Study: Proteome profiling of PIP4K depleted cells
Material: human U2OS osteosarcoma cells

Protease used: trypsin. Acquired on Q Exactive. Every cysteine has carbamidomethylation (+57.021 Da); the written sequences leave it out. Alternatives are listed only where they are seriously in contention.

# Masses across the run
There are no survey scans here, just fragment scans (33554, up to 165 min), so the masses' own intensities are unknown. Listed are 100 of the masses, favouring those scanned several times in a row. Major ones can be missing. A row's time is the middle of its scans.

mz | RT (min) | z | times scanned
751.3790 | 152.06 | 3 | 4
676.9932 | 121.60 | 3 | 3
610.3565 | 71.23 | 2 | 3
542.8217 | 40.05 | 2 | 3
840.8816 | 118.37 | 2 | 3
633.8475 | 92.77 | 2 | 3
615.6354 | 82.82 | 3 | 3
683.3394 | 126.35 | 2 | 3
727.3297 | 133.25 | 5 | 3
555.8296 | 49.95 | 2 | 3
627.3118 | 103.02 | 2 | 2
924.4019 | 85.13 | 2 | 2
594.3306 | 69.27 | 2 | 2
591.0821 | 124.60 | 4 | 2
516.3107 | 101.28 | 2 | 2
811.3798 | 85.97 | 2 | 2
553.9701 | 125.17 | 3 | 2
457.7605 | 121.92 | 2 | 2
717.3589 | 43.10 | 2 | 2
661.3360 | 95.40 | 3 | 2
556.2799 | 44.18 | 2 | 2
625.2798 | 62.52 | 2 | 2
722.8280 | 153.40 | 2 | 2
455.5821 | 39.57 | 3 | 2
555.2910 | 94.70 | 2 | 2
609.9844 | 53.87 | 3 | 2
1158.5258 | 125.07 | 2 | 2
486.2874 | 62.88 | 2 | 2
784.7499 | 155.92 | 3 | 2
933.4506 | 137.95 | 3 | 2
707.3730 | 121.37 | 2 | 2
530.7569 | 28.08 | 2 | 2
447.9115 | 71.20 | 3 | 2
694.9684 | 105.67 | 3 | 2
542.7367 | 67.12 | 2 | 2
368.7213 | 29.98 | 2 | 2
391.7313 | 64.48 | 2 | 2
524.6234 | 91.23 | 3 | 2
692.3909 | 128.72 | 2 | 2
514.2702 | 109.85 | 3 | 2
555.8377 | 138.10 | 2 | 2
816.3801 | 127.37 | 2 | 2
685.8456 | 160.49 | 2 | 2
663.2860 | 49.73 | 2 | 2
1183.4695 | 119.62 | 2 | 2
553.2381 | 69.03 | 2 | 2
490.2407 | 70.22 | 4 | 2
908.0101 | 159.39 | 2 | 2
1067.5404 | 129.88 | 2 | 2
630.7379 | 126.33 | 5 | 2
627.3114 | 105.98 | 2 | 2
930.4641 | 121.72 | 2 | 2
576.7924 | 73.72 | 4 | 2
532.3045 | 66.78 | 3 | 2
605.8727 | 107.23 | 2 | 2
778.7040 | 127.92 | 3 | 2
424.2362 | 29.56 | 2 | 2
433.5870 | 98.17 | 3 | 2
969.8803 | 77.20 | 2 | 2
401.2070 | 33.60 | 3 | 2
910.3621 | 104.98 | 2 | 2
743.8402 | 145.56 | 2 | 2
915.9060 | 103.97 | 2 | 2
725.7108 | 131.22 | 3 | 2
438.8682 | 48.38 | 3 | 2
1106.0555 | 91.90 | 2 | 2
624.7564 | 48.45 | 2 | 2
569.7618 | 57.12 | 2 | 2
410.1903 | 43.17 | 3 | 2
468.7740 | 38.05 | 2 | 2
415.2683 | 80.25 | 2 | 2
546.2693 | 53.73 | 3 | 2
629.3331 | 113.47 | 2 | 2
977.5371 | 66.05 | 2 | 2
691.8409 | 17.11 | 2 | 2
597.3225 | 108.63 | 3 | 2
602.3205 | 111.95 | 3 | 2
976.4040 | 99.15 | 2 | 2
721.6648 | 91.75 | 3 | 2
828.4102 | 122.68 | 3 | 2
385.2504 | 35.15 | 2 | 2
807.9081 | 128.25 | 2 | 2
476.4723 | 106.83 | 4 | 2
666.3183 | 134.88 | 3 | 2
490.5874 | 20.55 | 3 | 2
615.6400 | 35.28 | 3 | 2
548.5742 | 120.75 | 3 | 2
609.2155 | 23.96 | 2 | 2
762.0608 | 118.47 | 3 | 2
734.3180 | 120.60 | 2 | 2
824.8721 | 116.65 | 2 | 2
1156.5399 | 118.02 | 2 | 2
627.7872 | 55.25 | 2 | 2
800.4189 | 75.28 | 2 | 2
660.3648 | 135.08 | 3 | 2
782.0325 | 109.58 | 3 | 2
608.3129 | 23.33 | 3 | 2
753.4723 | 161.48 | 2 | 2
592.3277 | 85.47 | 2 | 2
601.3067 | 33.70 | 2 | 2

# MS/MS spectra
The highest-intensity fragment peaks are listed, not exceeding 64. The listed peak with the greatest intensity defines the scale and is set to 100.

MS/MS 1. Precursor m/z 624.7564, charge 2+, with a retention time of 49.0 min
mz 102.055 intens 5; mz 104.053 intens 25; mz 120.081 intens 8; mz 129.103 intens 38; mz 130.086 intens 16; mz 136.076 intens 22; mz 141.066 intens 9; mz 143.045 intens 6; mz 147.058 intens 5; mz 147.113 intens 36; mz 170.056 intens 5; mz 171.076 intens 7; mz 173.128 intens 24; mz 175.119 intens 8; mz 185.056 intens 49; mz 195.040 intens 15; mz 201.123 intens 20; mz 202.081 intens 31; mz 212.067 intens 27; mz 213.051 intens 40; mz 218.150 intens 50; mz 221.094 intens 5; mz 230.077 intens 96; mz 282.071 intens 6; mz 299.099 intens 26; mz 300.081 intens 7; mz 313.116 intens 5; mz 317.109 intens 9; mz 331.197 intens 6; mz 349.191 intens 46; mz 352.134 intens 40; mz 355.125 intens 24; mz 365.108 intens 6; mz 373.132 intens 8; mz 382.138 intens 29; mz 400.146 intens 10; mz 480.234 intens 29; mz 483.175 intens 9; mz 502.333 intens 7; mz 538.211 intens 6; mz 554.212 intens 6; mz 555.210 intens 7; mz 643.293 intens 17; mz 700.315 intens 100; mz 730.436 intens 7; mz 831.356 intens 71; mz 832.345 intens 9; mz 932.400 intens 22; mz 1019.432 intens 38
Peak assignments: 147.113 -> y1 +K; 218.150 -> y2 +A; 349.191 -> y3 +M; 480.234 -> y4 +M; 643.293 -> y5 +Y; 700.315 -> y6 +G; 831.356 -> y7 +M; 932.400 -> y8 +T; 1019.432 -> y9 +S; 230.077 -> b2 +DN; 317.109 -> b3 +S; 129.103 -> y1-H2O; 130.086 -> y1-NH3; 201.123 -> y2-NH3; 212.067 -> b2-H2O; 213.051 -> b2-NH3; 299.099 -> b3-H2O; 300.081 -> b3-NH3; 400.146 -> b4-H2O; 202.081 -> a2; 352.134 -> internal-MGY; 483.175 -> internal-MGYM; 104.053 -> immonium M; 136.076 -> immonium Y
Best match: DNSTMGYMMAK [99%]

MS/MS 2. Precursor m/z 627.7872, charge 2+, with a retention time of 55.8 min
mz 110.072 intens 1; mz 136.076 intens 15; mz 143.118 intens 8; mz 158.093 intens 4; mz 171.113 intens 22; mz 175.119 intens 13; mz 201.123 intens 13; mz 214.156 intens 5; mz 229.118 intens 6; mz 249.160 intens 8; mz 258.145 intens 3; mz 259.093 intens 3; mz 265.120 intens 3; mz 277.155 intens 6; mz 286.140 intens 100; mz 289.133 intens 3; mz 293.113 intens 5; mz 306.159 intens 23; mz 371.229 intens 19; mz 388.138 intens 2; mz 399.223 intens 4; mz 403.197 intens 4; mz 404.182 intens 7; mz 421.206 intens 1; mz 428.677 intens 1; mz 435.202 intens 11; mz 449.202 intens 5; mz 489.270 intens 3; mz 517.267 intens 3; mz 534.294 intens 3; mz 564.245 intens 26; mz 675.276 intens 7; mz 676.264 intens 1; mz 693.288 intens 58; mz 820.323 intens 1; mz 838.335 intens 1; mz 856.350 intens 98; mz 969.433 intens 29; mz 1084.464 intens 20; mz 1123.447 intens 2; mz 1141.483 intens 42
Peak assignments: 175.119 -> y1 +R; 306.159 -> y2 +M; 435.202 -> y3 +E; 564.245 -> y4 +E; 693.288 -> y5 +E; 856.350 -> y6 +Y; 428.677 -> y6++; 969.433 -> y7 +L; 1084.464 -> y8 +D; 1141.483 -> y9 +G; 171.113 -> b2 +LG; 286.140 -> b3 +D; 399.223 -> b4 +L; 158.093 -> y1-NH3; 289.133 -> y2-NH3; 675.276 -> y5-H2O; 676.264 -> y5-NH3; 838.335 -> y6-H2O; 143.118 -> a2; 258.145 -> a3; 371.229 -> a4; 201.123 -> internal-DL-CO; 229.118 -> internal-DL; 249.160 -> internal-LY-CO; 259.093 -> internal-EE; 265.120 -> internal-YE-CO; 277.155 -> internal-LY; 293.113 -> internal-YE; 388.138 -> internal-EEE; 449.202 -> internal-GDLY; 136.076 -> immonium Y
Best match: LGDLYEEEMR [99%]

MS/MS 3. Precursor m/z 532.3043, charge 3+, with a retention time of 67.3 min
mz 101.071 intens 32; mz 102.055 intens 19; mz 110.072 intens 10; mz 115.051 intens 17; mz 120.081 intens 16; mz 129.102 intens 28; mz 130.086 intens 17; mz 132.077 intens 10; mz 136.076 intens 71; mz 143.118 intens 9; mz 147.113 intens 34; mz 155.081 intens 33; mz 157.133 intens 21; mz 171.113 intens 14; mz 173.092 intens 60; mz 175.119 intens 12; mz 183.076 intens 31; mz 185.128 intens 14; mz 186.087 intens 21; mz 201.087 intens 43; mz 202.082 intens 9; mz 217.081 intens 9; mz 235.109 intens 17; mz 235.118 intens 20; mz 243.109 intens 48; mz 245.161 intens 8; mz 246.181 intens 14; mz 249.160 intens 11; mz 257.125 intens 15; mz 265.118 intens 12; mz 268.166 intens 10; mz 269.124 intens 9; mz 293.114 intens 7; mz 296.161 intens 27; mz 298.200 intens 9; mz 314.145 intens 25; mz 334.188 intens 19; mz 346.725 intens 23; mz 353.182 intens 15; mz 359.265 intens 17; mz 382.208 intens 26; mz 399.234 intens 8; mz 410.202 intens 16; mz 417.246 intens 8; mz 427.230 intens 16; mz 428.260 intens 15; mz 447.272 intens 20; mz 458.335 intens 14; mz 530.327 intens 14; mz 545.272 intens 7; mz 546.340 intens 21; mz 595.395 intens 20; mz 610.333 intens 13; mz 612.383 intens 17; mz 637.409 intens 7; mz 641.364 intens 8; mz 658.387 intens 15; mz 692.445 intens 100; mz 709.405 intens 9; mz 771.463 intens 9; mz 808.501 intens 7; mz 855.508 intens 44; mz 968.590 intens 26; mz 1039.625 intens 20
Peak assignments: 147.113 -> y1 +K; 246.181 -> y2 +V; 359.265 -> y3 +L; 458.335 -> y4 +V; 595.395 -> y5 +H; 298.200 -> y5++; 692.445 -> y6 +P; 346.725 -> y6++; 855.508 -> y7 +Y; 428.260 -> y7++; 968.590 -> y8 +L; 1039.625 -> y9 +A; 641.364 -> y12++ +GGQ; 201.087 -> b2 +EA; 129.102 -> y1-H2O; 130.086 -> y1-NH3; 183.076 -> b2-H2O; 296.161 -> b3-H2O; 353.182 -> b4-H2O; 410.202 -> b5-H2O; 102.055 -> a1; 173.092 -> a2; 115.051 -> internal-GG; 143.118 -> internal-LG-CO; 157.133 -> internal-AL-CO; 171.113 -> internal-LG; 185.128 -> internal-AL; 186.087 -> internal-GQ; 235.118 -> internal-PH; 243.109 -> internal-GGQ; 257.125 -> internal-GQA; 314.145 -> internal-GGQA; 334.188 -> internal-PHV; 447.272 -> internal-PHVL; 546.340 -> internal-PHVLV; 101.071 -> immonium Q; 110.072 -> immonium H; 136.076 -> immonium Y
Best match: EALGGQALYPHVLVK [99%]

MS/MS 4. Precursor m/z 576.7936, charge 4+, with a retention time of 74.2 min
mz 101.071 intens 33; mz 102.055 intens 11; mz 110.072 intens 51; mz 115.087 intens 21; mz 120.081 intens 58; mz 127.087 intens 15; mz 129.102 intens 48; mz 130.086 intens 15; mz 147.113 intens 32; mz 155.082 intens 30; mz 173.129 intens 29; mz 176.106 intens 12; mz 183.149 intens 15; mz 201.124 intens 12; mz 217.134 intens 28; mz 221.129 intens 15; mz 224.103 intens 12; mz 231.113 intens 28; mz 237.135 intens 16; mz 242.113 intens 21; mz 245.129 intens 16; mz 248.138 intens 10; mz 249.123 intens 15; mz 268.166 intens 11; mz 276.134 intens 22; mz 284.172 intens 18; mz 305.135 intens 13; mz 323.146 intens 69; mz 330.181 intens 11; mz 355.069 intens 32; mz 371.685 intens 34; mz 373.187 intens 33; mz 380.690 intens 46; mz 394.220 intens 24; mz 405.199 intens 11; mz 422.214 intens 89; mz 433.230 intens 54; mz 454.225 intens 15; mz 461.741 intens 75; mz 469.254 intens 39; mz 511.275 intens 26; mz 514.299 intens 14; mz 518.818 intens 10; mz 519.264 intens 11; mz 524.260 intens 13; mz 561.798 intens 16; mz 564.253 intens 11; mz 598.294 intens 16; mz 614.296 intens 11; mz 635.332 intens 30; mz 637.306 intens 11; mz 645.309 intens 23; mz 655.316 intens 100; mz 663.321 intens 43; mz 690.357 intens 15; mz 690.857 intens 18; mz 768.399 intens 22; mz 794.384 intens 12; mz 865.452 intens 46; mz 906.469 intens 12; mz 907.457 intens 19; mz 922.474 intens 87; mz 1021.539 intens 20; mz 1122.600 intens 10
Peak assignments: 147.113 -> y1 +K; 284.172 -> y2 +H; 469.254 -> y5 +GGA; 598.294 -> y6 +E; 655.316 -> y7 +G; 768.399 -> y8 +L; 865.452 -> y9 +P; 433.230 -> y9++; 922.474 -> y10 +G; 461.741 -> y10++; 1021.539 -> y11 +V; 511.275 -> y11++; 1122.600 -> y12 +T; 561.798 -> y12++; 635.332 -> y13++ +F; 323.146 -> b3 +GQH; 422.214 -> b4 +V; 519.264 -> b5 +P; 663.321 -> b7 +GS; 380.690 -> b8++ +P; 454.225 -> b9++ +F; 129.102 -> y1-H2O; 130.086 -> y1-NH3; 394.220 -> y4-H2O; 637.306 -> y7-H2O; 690.357 -> y14-H2O++; 305.135 -> b3-H2O; 645.309 -> b7-H2O; 371.685 -> b8-H2O++; 127.087 -> internal-PG-CO; 155.082 -> internal-PG; 173.129 -> internal-TV-CO; 201.124 -> internal-TV; 217.134 -> internal-PF-CO; 221.129 -> internal-FT-CO; 224.103 -> internal-PGS-H2O; 231.113 -> internal-FT-H2O; 237.135 -> internal-HV; 242.113 -> internal-PGS; 245.129 -> internal-PF; 248.138 -> internal-FQ-CO; 249.123 -> internal-FT; 268.166 -> internal-GPL; 276.134 -> internal-FQ; 373.187 -> internal-PFQ; 614.296 -> internal-PGSPFQ; 101.071 -> immonium Q; 102.055 -> immonium E; 110.072 -> immonium H; 120.081 -> immonium F; 690.857 -> y14-H2O++ 13C
Best match: GQHVPGSPFQFTVGPLGEGGAHK [99%]

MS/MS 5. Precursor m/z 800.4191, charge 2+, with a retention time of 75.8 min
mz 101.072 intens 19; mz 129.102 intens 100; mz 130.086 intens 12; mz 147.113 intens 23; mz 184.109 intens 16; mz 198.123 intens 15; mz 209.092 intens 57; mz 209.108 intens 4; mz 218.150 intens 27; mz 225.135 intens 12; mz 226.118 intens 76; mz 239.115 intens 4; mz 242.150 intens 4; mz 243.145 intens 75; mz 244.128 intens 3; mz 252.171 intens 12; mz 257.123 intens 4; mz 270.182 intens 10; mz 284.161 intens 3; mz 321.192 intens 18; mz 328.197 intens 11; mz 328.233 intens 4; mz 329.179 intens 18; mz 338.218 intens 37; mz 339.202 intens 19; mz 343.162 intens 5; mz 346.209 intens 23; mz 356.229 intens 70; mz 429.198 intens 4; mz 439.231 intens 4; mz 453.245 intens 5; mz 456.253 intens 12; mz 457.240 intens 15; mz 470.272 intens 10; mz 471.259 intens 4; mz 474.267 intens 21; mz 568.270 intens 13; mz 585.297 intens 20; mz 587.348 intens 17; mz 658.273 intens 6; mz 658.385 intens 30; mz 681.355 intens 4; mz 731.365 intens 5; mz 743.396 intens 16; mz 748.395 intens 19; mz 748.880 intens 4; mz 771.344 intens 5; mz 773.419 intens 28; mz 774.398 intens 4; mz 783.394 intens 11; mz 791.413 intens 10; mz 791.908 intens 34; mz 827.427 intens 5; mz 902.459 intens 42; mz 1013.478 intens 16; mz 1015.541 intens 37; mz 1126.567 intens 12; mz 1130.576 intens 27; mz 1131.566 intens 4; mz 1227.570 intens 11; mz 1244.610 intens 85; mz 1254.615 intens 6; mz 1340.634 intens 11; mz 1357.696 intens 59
Peak assignments: 147.113 -> y1 +K; 218.150 -> y2 +A; 346.209 -> y3 +Q; 474.267 -> y4 +Q; 587.348 -> y5 +L; 658.385 -> y6 +A; 773.419 -> y7 +D; 902.459 -> y8 +E; 1015.541 -> y9 +L; 1130.576 -> y10 +D; 1244.610 -> y11 +N; 1357.696 -> y12 +L; 743.396 -> y13++ +K; 243.145 -> b2 +NK; 356.229 -> b3 +L; 470.272 -> b4 +N; 585.297 -> b5 +D; 827.427 -> b7 +LE; 1013.478 -> b9 +DA; 1126.567 -> b10 +L; 1254.615 -> b11 +Q; 129.102 -> y1-H2O; 130.086 -> y1-NH3; 328.197 -> y3-H2O; 329.179 -> y3-NH3; 456.253 -> y4-H2O; 457.240 -> y4-NH3; 1227.570 -> y11-NH3; 225.135 -> b2-H2O; 226.118 -> b2-NH3; 338.218 -> b3-H2O; 339.202 -> b3-NH3; 453.245 -> b4-NH3; 568.270 -> b5-NH3; 681.355 -> b6-NH3; 328.233 -> a3; 791.413 -> precursor-H2O++; 791.908 -> precursor-NH3++; 242.150 -> internal-LQ; 257.123 -> internal-QQ; 343.162 -> internal-LND; 429.198 -> internal-LEDA; 471.259 -> internal-KLND; 101.072 -> immonium Q
Best match: NKLNDLEDALQQAK [99%]

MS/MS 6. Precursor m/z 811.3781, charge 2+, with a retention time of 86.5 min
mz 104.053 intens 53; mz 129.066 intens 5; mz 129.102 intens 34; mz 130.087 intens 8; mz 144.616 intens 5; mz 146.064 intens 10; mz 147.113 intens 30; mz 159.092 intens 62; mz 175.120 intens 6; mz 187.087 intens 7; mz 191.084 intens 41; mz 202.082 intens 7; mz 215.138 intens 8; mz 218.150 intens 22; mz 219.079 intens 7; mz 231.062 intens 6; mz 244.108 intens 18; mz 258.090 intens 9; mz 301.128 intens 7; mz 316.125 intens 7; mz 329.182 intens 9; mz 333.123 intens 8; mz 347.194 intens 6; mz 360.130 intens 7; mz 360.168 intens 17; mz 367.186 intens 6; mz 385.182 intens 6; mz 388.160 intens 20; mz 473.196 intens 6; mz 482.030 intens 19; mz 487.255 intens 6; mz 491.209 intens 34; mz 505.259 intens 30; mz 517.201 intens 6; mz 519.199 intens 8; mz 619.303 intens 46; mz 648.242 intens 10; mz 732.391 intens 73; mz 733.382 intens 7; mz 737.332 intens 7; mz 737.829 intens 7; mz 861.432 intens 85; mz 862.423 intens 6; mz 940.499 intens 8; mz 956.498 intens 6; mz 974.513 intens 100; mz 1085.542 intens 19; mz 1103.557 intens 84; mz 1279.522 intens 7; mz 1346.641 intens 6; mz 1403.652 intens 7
Peak assignments: 147.113 -> y1 +K; 218.150 -> y2 +A; 347.194 -> y3 +E; 505.259 -> y5 +GT; 619.303 -> y6 +N; 732.391 -> y7 +L; 861.432 -> y8 +E; 974.513 -> y9 +L; 1103.557 -> y10 +E; 1346.641 -> y12 +GW; 219.079 -> b2 +MS; 333.123 -> b4 +GG; 519.199 -> b5 +W; 648.242 -> b6 +E; 129.102 -> y1-H2O; 130.087 -> y1-NH3; 329.182 -> y3-H2O; 487.255 -> y5-H2O; 956.498 -> y9-H2O; 1085.542 -> y10-H2O; 258.090 -> b3-H2O; 191.084 -> a2; 491.209 -> a5; 202.082 -> internal-SGG; 244.108 -> internal-GW; 301.128 -> internal-GGW; 388.160 -> internal-SGGW; 104.053 -> immonium M; 159.092 -> immonium W
Best match: MSGGWELELNGTEAK [99%]

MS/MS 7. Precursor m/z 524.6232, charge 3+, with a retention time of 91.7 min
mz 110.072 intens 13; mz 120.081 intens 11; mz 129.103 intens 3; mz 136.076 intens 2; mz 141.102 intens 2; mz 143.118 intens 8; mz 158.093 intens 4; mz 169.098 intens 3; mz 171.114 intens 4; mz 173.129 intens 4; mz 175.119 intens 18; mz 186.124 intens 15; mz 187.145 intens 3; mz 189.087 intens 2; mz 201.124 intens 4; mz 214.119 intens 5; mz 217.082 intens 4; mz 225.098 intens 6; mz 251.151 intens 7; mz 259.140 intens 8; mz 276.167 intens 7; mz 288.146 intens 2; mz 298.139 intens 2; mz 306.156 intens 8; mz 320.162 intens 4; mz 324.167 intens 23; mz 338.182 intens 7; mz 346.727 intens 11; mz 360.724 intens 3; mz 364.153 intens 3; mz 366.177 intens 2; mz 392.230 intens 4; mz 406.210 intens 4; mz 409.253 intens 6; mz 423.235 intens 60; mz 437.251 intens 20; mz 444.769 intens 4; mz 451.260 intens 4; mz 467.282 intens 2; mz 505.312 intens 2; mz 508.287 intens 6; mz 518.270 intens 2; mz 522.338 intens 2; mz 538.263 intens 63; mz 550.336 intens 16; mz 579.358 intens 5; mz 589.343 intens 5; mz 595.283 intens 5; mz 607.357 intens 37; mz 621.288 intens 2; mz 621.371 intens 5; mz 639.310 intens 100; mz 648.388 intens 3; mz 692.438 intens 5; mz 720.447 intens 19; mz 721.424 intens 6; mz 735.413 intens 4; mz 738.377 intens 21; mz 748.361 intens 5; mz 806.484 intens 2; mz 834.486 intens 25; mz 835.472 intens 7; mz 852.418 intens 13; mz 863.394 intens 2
Peak assignments: 175.119 -> y1 +R; 276.167 -> y2 +T; 423.235 -> y3 +F; 538.263 -> y4 +D; 639.310 -> y5 +T; 320.162 -> y5++; 738.377 -> y6 +V; 852.418 -> y7 +N; 324.167 -> b3 +VSH; 437.251 -> b4 +L; 550.336 -> b5 +L; 607.357 -> b6 +G; 720.447 -> b7 +I; 360.724 -> b7++; 834.486 -> b8 +N; 467.282 -> b9++ +V; 158.093 -> y1-NH3; 259.140 -> y2-NH3; 406.210 -> y3-NH3; 169.098 -> b2-H2O; 306.156 -> b3-H2O; 589.343 -> b6-H2O; 409.253 -> a4; 522.338 -> a5; 579.358 -> a6; 806.484 -> a8; 143.118 -> internal-LG-CO; 171.114 -> internal-LG; 173.129 -> internal-VT-CO; 186.124 -> internal-NV-CO; 189.087 -> internal-TD-CO; 201.124 -> internal-VT; 214.119 -> internal-NV; 217.082 -> internal-TD; 225.098 -> internal-SH; 251.151 -> internal-HL; 338.182 -> internal-SHL; 364.153 -> internal-TDF; 110.072 -> immonium H; 120.081 -> immonium F
Best match: VSHLLGINVTDFTR [99%]

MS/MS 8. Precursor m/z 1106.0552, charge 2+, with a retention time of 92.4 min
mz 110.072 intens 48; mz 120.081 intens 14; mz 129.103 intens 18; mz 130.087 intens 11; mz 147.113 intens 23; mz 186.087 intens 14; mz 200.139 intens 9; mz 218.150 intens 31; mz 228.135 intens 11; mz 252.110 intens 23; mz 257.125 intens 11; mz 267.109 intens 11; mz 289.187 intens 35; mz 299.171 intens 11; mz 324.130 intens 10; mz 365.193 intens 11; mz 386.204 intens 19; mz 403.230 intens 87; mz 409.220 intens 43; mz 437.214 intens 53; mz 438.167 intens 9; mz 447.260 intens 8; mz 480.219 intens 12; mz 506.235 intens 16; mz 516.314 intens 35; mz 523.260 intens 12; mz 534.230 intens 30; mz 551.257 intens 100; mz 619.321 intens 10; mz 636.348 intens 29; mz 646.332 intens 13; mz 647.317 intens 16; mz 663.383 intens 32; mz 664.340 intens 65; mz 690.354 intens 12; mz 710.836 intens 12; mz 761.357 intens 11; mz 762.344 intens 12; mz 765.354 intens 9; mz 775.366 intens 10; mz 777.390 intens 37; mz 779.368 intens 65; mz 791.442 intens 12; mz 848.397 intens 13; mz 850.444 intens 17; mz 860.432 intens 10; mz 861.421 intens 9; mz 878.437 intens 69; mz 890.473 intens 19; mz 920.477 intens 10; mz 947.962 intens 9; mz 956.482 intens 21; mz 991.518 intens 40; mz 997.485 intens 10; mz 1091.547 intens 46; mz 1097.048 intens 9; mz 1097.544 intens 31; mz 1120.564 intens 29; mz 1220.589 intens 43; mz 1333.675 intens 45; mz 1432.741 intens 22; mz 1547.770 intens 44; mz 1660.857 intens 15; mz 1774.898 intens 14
Peak assignments: 147.113 -> y1 +K; 218.150 -> y2 +A; 289.187 -> y3 +A; 403.230 -> y4 +N; 516.314 -> y5 +I; 663.383 -> y6 +F; 791.442 -> y7 +Q; 920.477 -> y8 +E; 1091.547 -> y10 +GN; 1220.589 -> y11 +E; 1333.675 -> y12 +L; 1432.741 -> y13 +V; 1547.770 -> y14 +D; 1660.857 -> y15 +I; 1774.898 -> y16 +N; 956.482 -> y17++ +H; 437.214 -> b4; 551.257 -> b5 +N; 664.340 -> b6 +I; 779.368 -> b7 +D; 878.437 -> b8 +V; 991.518 -> b9 +L; 1120.564 -> b10 +E; 710.836 -> b13++ +GNE; 848.397 -> b15++ +QF; 997.485 -> b18++ +INA; 129.103 -> y1-H2O; 130.087 -> y1-NH3; 200.139 -> y2-H2O; 386.204 -> y4-NH3; 947.962 -> y17-NH3++; 534.230 -> b5-NH3; 646.332 -> b6-H2O; 647.317 -> b6-NH3; 761.357 -> b7-H2O; 762.344 -> b7-NH3; 860.432 -> b8-H2O; 409.220 -> a4; 523.260 -> a5; 636.348 -> a6; 850.444 -> a8; 1097.048 -> precursor-H2O++; 1097.544 -> precursor-NH3++; 186.087 -> internal-NA; 228.135 -> internal-NI; 252.110 -> internal-HN; 257.125 -> internal-NAA; 267.109 -> internal-EH; 299.171 -> internal-INA; 324.130 -> internal-GEH; 365.193 -> internal-HNI; 480.219 -> internal-HNID; 110.072 -> immonium H; 120.081 -> immonium F
Best match: LGEHNIDVLEGNEQFINAAK [99%]

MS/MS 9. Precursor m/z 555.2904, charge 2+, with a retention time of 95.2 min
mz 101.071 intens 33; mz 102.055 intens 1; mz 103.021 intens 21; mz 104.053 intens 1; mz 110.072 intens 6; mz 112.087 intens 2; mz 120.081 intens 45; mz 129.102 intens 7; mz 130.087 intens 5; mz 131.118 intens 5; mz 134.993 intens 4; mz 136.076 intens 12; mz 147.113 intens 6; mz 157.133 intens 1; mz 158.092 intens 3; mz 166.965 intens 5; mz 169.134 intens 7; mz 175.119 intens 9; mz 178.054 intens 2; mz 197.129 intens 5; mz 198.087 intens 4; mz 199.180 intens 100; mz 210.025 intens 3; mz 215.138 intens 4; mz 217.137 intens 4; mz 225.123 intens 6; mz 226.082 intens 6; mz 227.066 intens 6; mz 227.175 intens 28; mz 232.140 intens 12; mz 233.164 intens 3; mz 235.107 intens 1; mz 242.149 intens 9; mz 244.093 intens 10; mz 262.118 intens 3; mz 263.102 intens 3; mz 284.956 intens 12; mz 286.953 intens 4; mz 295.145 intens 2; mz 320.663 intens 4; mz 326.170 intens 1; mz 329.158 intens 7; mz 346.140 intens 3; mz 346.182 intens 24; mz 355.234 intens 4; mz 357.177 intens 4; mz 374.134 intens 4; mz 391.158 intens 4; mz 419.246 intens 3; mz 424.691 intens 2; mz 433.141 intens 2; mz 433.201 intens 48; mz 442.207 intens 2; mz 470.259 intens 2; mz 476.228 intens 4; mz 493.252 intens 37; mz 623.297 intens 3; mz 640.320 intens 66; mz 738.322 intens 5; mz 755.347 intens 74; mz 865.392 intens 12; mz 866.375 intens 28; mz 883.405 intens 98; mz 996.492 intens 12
Peak assignments: 175.119 -> y1 +R; 232.140 -> y2 +G; 346.182 -> y3 +N; 493.252 -> y4 +F; 640.320 -> y5 +F; 320.663 -> y5++; 755.347 -> y6 +D; 883.405 -> y7 +Q; 442.207 -> y7++; 996.492 -> y8 +L; 227.175 -> b2 +LL; 355.234 -> b3 +Q; 470.259 -> b4 +D; 158.092 -> y1-NH3; 329.158 -> y3-NH3; 476.228 -> y4-NH3; 623.297 -> y5-NH3; 738.322 -> y6-NH3; 865.392 -> y7-H2O; 866.375 -> y7-NH3; 433.201 -> y7-H2O++; 199.180 -> a2; 235.107 -> internal-DF-CO; 242.149 -> internal-LQ; 244.093 -> internal-QD; 262.118 -> internal-FN; 263.102 -> internal-DF; 295.145 -> internal-FF; 357.177 -> internal-LQD; 391.158 -> internal-QDF; 101.071 -> immonium Q; 112.087 -> immonium R-NH3; 120.081 -> immonium F
Best match: LLQDFFNGR [99%]

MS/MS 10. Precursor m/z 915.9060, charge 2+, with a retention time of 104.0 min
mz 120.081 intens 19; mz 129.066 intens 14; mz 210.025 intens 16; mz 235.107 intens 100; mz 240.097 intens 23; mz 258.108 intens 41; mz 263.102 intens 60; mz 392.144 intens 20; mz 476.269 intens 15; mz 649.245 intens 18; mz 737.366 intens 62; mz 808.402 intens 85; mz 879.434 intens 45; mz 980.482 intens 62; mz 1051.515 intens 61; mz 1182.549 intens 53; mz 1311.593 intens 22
Peak assignments: 476.269 -> y4; 737.366 -> y7 +SSS; 808.402 -> y8 +A; 879.434 -> y9 +A; 980.482 -> y10 +T; 1051.515 -> y11 +A; 1182.549 -> y12 +M; 1311.593 -> y13 +E; 263.102 -> b2 +DF; 392.144 -> b3 +E; 649.245 -> b5 +QE; 235.107 -> a2; 240.097 -> internal-EQ-H2O; 258.108 -> internal-EQ; 120.081 -> immonium F
Best match: DFEQEMATAASSSSLEK [99%]

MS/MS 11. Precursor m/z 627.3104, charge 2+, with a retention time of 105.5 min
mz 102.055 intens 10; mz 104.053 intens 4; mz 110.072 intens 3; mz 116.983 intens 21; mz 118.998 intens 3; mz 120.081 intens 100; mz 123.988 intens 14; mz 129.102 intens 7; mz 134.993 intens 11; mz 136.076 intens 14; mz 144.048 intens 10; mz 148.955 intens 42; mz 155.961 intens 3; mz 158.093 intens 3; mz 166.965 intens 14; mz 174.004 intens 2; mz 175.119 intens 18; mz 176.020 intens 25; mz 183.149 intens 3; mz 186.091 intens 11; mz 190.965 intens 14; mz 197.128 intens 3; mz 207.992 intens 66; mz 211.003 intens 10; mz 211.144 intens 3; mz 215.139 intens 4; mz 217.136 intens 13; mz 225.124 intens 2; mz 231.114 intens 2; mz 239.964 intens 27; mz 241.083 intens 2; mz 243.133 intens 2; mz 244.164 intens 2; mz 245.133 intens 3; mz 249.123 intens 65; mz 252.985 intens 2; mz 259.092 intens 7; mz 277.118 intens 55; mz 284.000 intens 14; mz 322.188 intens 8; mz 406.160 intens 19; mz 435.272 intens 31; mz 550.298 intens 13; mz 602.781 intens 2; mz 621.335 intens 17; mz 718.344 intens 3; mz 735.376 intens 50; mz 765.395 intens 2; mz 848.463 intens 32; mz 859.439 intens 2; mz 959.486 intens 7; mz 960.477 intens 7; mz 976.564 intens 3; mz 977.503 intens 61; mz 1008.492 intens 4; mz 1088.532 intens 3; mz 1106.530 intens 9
Peak assignments: 175.119 -> y1 +R; 322.188 -> y2 +F; 435.272 -> y3 +L; 550.298 -> y4 +D; 621.335 -> y5 +A; 735.376 -> y6 +N; 848.463 -> y7 +L; 977.503 -> y8 +E; 277.118 -> b2 +FE; 406.160 -> b3 +E; 158.093 -> y1-NH3; 959.486 -> y8-H2O; 960.477 -> y8-NH3; 1088.532 -> y9-H2O; 249.123 -> a2; 215.139 -> internal-EL-CO; 225.124 -> internal-EL-H2O; 241.083 -> internal-EE-H2O; 243.133 -> internal-EL; 259.092 -> internal-EE; 102.055 -> immonium E; 120.081 -> immonium F
Best match: FEELNADLFR [99%]

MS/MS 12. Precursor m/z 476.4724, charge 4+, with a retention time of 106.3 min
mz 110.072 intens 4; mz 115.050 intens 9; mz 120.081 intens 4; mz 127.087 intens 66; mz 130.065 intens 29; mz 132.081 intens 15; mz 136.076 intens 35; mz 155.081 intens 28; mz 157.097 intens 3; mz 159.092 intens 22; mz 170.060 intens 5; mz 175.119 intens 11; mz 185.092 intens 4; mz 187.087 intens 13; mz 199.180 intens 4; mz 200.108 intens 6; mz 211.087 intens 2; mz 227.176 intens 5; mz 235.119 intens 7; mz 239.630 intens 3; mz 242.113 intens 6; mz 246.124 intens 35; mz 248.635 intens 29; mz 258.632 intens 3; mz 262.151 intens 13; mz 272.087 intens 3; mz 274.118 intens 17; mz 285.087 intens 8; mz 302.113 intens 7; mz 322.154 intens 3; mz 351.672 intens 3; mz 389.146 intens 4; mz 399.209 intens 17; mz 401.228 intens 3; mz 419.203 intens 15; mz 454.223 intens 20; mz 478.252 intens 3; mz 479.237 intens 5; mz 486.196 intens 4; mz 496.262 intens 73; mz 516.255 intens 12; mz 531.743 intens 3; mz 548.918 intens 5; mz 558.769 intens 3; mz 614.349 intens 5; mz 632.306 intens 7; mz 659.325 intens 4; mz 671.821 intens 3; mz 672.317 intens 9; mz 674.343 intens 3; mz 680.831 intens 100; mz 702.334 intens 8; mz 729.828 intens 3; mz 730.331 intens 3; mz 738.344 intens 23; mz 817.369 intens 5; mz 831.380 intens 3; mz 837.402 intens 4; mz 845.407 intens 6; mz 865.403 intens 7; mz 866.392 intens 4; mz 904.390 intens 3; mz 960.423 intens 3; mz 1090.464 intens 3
Peak assignments: 175.119 -> y1 +R; 262.151 -> y2 +S; 399.209 -> y3 +H; 200.108 -> y3++; 496.262 -> y4 +P; 248.635 -> y4++; 659.325 -> y5 +Y; 845.407 -> y6 +W; 960.423 -> y7 +D; 558.769 -> y8++ +R; 632.306 -> y9++ +F; 680.831 -> y10++ +P; 454.223 -> y10+++; 738.344 -> y11++ +D; 831.380 -> y12++ +W; 155.081 -> b2 +GP; 242.113 -> b3 +S; 478.252 -> y4-H2O; 479.237 -> y4-NH3; 239.630 -> y4-H2O++; 671.821 -> y10-H2O++; 672.317 -> y10-NH3++; 729.828 -> y11-NH3++; 866.392 -> y13-NH3++; 127.087 -> a2; 157.097 -> internal-PS-CO; 185.092 -> internal-PS; 235.119 -> internal-PH; 246.124 -> internal-SW-CO; 274.118 -> internal-SW; 302.113 -> internal-WD; 389.146 -> internal-SWD; 401.228 -> internal-PFR; 419.203 -> internal-FRD; 486.196 -> internal-PSWD; 516.255 -> internal-DPFR; 702.334 -> internal-PFRDW; 865.403 -> internal-PFRDWY; 110.072 -> immonium H; 120.081 -> immonium F; 136.076 -> immonium Y; 159.092 -> immonium W; 730.331 -> y11-NH3++ 13C
Best match: GPSWDPFRDWYPHSR [99%]

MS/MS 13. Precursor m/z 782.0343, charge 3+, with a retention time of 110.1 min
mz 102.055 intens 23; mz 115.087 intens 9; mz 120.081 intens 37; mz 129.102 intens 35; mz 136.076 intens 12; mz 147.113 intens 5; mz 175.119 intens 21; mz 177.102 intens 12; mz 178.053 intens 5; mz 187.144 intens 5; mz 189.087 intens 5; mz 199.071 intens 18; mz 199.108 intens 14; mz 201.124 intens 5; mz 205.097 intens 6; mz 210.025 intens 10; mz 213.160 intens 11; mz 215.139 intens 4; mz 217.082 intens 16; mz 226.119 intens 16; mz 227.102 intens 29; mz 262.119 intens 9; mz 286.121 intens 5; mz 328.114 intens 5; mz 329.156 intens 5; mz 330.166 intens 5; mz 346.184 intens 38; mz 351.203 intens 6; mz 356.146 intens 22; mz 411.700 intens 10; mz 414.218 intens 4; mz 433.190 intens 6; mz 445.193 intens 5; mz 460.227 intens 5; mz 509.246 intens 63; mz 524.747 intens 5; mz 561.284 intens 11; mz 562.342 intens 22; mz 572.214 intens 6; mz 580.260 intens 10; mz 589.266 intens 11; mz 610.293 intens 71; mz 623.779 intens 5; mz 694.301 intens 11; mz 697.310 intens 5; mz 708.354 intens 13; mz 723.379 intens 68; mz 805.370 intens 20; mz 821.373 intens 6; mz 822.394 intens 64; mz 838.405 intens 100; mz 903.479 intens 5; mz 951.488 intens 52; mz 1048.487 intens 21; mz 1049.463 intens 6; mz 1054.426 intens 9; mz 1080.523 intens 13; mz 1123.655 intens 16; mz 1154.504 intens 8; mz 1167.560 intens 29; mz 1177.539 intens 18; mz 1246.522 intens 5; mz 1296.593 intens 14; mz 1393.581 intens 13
Peak assignments: 175.119 -> y1 +R; 346.184 -> y3 +GN; 509.246 -> y4 +Y; 610.293 -> y5 +T; 723.379 -> y6 +L; 838.405 -> y7 +D; 951.488 -> y8 +L; 1080.523 -> y9 +E; 1167.560 -> y10 +S; 1296.593 -> y11 +E; 414.218 -> b4; 561.284 -> b5 +F; 708.354 -> b6 +F; 822.394 -> b7 +N; 411.700 -> b7++; 460.227 -> b8++ +P; 1048.487 -> b9 +E; 524.747 -> b9++; 1177.539 -> b10 +E; 589.266 -> b10++; 697.310 -> b12++ +SE; 329.156 -> y3-NH3; 821.373 -> y7-NH3; 805.370 -> b7-NH3; 580.260 -> b10-H2O++; 623.779 -> b11-H2O++; 187.144 -> internal-LT-CO; 189.087 -> internal-ES-CO; 199.071 -> internal-ES-H2O; 199.108 -> internal-PE-CO; 215.139 -> internal-LT; 217.082 -> internal-ES; 227.102 -> internal-PE; 262.119 -> internal-FN; 286.121 -> internal-PGM; 330.166 -> internal-SEL; 356.146 -> internal-PEE; 433.190 -> internal-PGMF; 445.193 -> internal-SELD; 694.301 -> internal-PGMFFN; 102.055 -> immonium E; 120.081 -> immonium F; 136.076 -> immonium Y
Best match: KPGMFFNPEESELDLTYGNR [99%]

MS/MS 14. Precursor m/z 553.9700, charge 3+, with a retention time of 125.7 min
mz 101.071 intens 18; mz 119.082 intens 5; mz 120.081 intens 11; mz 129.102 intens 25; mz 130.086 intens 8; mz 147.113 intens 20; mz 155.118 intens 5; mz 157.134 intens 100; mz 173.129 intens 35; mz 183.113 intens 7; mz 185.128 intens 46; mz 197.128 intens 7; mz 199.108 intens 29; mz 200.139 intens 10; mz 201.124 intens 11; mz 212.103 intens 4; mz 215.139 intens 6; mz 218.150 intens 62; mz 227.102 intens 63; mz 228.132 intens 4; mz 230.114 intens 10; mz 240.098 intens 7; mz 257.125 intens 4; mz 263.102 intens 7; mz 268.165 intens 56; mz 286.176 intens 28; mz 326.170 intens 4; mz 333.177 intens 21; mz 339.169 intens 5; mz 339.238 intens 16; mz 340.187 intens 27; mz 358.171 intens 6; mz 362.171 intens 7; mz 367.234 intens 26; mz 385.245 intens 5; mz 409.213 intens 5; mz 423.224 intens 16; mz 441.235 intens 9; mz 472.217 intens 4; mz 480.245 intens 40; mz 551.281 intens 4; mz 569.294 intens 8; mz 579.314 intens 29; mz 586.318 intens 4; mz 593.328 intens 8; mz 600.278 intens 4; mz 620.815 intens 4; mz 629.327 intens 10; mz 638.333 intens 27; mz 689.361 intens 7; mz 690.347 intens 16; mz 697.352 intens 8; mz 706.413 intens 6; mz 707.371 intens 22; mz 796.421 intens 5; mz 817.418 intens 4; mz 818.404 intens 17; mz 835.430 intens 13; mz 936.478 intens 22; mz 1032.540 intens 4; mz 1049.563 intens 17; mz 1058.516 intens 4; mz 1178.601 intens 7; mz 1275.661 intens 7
Peak assignments: 147.113 -> y1 +K; 218.150 -> y2 +A; 333.177 -> y3 +D; 480.245 -> y4 +F; 579.314 -> y5 +V; 707.371 -> y6 +Q; 835.430 -> y7 +Q; 936.478 -> y8 +T; 1049.563 -> y9 +L; 1178.601 -> y10 +E; 1275.661 -> y11 +P; 638.333 -> y11++; 185.128 -> b2 +AL; 286.176 -> b3 +T; 385.245 -> b4 +V; 129.102 -> y1-H2O; 130.086 -> y1-NH3; 200.139 -> y2-H2O; 201.124 -> y2-NH3; 689.361 -> y6-H2O; 690.347 -> y6-NH3; 817.418 -> y7-H2O; 818.404 -> y7-NH3; 409.213 -> y7-H2O++; 1032.540 -> y9-NH3; 629.327 -> y11-H2O++; 268.165 -> b3-H2O; 367.234 -> b4-H2O; 593.328 -> b6-H2O; 706.413 -> b7-H2O; 157.134 -> a2; 197.128 -> internal-VP; 199.108 -> internal-PE-CO; 212.103 -> internal-TQ-H2O; 215.139 -> internal-LT; 227.102 -> internal-PE; 228.132 -> internal-QV; 230.114 -> internal-TQ; 257.125 -> internal-QQ; 263.102 -> internal-FD; 326.170 -> internal-VPE; 340.187 -> internal-PEL; 358.171 -> internal-TQQ; 362.171 -> internal-VFD; 441.235 -> internal-PELT; 569.294 -> internal-PELTQ; 697.352 -> internal-PELTQQ; 101.071 -> immonium Q; 120.081 -> immonium F
Best match: ALTVPELTQQVFDAK [99%]

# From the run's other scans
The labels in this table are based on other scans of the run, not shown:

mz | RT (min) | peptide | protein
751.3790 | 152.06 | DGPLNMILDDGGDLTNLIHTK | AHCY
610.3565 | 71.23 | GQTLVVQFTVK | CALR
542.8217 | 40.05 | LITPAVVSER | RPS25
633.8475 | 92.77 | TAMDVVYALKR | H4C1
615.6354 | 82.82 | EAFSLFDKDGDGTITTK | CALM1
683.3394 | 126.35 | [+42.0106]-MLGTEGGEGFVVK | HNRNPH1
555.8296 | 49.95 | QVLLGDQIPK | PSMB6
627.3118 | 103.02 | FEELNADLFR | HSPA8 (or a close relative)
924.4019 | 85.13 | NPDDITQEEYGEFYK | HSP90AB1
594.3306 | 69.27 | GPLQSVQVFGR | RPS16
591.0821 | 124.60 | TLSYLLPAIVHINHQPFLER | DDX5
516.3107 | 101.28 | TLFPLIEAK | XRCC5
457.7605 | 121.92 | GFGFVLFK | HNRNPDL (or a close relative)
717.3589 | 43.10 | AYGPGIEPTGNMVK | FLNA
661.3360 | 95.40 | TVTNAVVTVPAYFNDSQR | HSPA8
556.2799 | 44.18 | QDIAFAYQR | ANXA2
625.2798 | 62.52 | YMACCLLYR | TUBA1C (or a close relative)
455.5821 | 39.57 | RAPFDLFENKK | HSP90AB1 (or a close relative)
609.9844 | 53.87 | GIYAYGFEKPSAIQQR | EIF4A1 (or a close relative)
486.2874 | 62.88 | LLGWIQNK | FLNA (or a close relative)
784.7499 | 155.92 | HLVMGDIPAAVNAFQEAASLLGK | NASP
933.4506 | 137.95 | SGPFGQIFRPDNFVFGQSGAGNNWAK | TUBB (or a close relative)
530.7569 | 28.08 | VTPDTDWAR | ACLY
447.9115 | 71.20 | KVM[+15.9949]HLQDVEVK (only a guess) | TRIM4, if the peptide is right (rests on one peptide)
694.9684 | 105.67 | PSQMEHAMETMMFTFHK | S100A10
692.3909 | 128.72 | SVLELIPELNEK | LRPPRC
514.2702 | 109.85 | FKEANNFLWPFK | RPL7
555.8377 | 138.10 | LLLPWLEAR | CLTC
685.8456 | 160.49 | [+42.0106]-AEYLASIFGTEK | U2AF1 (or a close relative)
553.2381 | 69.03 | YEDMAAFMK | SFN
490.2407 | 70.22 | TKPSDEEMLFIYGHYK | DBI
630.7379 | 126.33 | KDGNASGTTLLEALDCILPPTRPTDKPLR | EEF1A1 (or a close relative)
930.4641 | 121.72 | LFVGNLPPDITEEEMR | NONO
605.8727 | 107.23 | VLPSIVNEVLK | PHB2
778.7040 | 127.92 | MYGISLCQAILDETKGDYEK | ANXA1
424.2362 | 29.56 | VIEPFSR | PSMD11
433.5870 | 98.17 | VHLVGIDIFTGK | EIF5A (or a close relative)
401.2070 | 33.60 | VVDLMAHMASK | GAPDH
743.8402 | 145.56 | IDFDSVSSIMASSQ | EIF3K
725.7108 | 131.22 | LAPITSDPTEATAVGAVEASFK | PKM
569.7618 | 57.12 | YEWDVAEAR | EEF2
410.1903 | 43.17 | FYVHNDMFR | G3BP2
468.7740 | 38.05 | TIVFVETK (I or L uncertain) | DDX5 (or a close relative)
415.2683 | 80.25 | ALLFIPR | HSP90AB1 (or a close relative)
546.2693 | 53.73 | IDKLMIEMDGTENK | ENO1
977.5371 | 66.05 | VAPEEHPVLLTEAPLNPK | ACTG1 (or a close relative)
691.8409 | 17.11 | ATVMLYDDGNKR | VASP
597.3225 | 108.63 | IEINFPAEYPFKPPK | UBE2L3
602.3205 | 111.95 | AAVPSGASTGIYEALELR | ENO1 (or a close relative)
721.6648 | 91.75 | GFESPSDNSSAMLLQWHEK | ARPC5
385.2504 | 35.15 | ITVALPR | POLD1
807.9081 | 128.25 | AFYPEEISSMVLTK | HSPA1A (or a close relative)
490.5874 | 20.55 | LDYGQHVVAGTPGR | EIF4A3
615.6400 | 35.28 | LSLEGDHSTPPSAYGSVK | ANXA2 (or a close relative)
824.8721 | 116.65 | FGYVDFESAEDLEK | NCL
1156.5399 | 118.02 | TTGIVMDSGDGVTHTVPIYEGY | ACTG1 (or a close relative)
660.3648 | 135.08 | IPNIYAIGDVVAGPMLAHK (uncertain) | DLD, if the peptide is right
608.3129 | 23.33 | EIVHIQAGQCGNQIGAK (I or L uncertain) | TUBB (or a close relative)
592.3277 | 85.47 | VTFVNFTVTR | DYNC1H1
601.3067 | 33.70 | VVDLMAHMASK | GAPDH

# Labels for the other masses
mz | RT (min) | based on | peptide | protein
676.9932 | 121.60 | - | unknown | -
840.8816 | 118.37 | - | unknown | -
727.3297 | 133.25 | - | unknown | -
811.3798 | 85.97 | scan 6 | MSGGWELELNGTEAK | C1QBP
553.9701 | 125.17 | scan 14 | ALTVPELTQQVFDAK | TUBB
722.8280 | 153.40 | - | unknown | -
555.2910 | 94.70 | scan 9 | LLQDFFNGR | HSPA1A
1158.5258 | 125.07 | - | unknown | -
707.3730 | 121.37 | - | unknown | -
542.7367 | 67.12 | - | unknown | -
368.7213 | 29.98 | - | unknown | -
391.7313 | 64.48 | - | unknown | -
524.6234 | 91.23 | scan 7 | VSHLLGINVTDFTR | MYH9
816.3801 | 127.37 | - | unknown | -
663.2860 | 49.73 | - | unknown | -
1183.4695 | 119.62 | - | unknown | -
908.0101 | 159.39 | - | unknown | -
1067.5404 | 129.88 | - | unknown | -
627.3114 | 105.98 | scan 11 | FEELNADLFR | HSPA8 (or a close relative)
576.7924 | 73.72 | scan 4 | GQHVPGSPFQFTVGPLGEGGAHK | FLNA (or a close relative)
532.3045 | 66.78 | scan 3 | EALGGQALYPHVLVK | HNRNPUL1
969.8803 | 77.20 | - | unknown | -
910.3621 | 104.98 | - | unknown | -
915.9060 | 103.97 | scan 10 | DFEQEMATAASSSSLEK | ACTG1 (or a close relative)
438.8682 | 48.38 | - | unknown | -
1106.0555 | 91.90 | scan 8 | LGEHNIDVLEGNEQFINAAK | Trypsin (P00761) of Sus scrofa, a contaminant
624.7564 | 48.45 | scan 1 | DNSTMGYMMAK | HSP90AB1 (or a close relative)
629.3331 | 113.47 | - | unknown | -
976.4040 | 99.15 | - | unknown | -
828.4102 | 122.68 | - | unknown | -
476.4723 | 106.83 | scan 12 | GPSWDPFRDWYPHSR | HSPB1
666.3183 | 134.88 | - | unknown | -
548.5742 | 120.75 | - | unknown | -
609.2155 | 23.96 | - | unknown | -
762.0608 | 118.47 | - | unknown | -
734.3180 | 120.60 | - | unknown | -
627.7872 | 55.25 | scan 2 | LGDLYEEEMR | VIM
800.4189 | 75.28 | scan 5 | NKLNDLEDALQQAK | KRT1 (or a close relative), a contaminant
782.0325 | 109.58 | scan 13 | KPGMFFNPEESELDLTYGNR | G6PD
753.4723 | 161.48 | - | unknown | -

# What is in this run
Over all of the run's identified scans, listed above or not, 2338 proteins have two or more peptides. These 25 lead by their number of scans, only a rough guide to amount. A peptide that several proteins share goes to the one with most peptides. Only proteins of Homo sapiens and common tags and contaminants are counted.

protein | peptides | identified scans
Plectin (PLEC, Q15149) | 204 | 262
Actin, cytoplasmic 2 (ACTG1, P63261) | 47 | 216
Neuroblast differentiation-associated protein AHNAK (AHNAK, Q09666) | 170 | 196
Heat shock protein HSP 90-beta (HSP90AB1, P08238) | 56 | 182
Myosin-9 (MYH9, P35579) | 99 | 150
Filamin-A (FLNA, P21333) | 97 | 146
Vimentin (VIM, P08670) | 41 | 130
Tubulin beta chain (TUBB, P07437) | 39 | 126
Elongation factor 1-alpha 1 (EEF1A1, P68104) (or a close relative) | 31 | 118
Heat shock cognate 71 kDa protein (HSPA8, P11142) | 37 | 111
Cytoplasmic dynein 1 heavy chain 1 (DYNC1H1, Q14204) | 95 | 108
Glyceraldehyde-3-phosphate dehydrogenase (GAPDH, P04406) | 28 | 108
Alpha-enolase (ENO1, P06733) | 40 | 107
Filamin-C (FLNC, Q14315) | 82 | 105
Tubulin alpha-1C chain (TUBA1C, Q9BQE3) | 31 | 101
Pyruvate kinase PKM (PKM, P14618) | 43 | 97
Alpha-actinin-1 (ACTN1, P12814) | 58 | 95
Fatty acid synthase (FASN, P49327) | 76 | 94
Clathrin heavy chain 1 (CLTC, Q00610) | 67 | 93
DNA-dependent protein kinase catalytic subunit (PRKDC, P78527) | 83 | 92
Filamin-B (FLNB, O75369) | 78 | 92
Histone H4 (H4C1, P62805) | 16 | 80
60 kDa heat shock protein, mitochondrial (HSPD1, P10809) | 44 | 79
Elongation factor 2 (EEF2, P13639) | 44 | 78
Talin-1 (TLN1, Q9Y490) | 61 | 77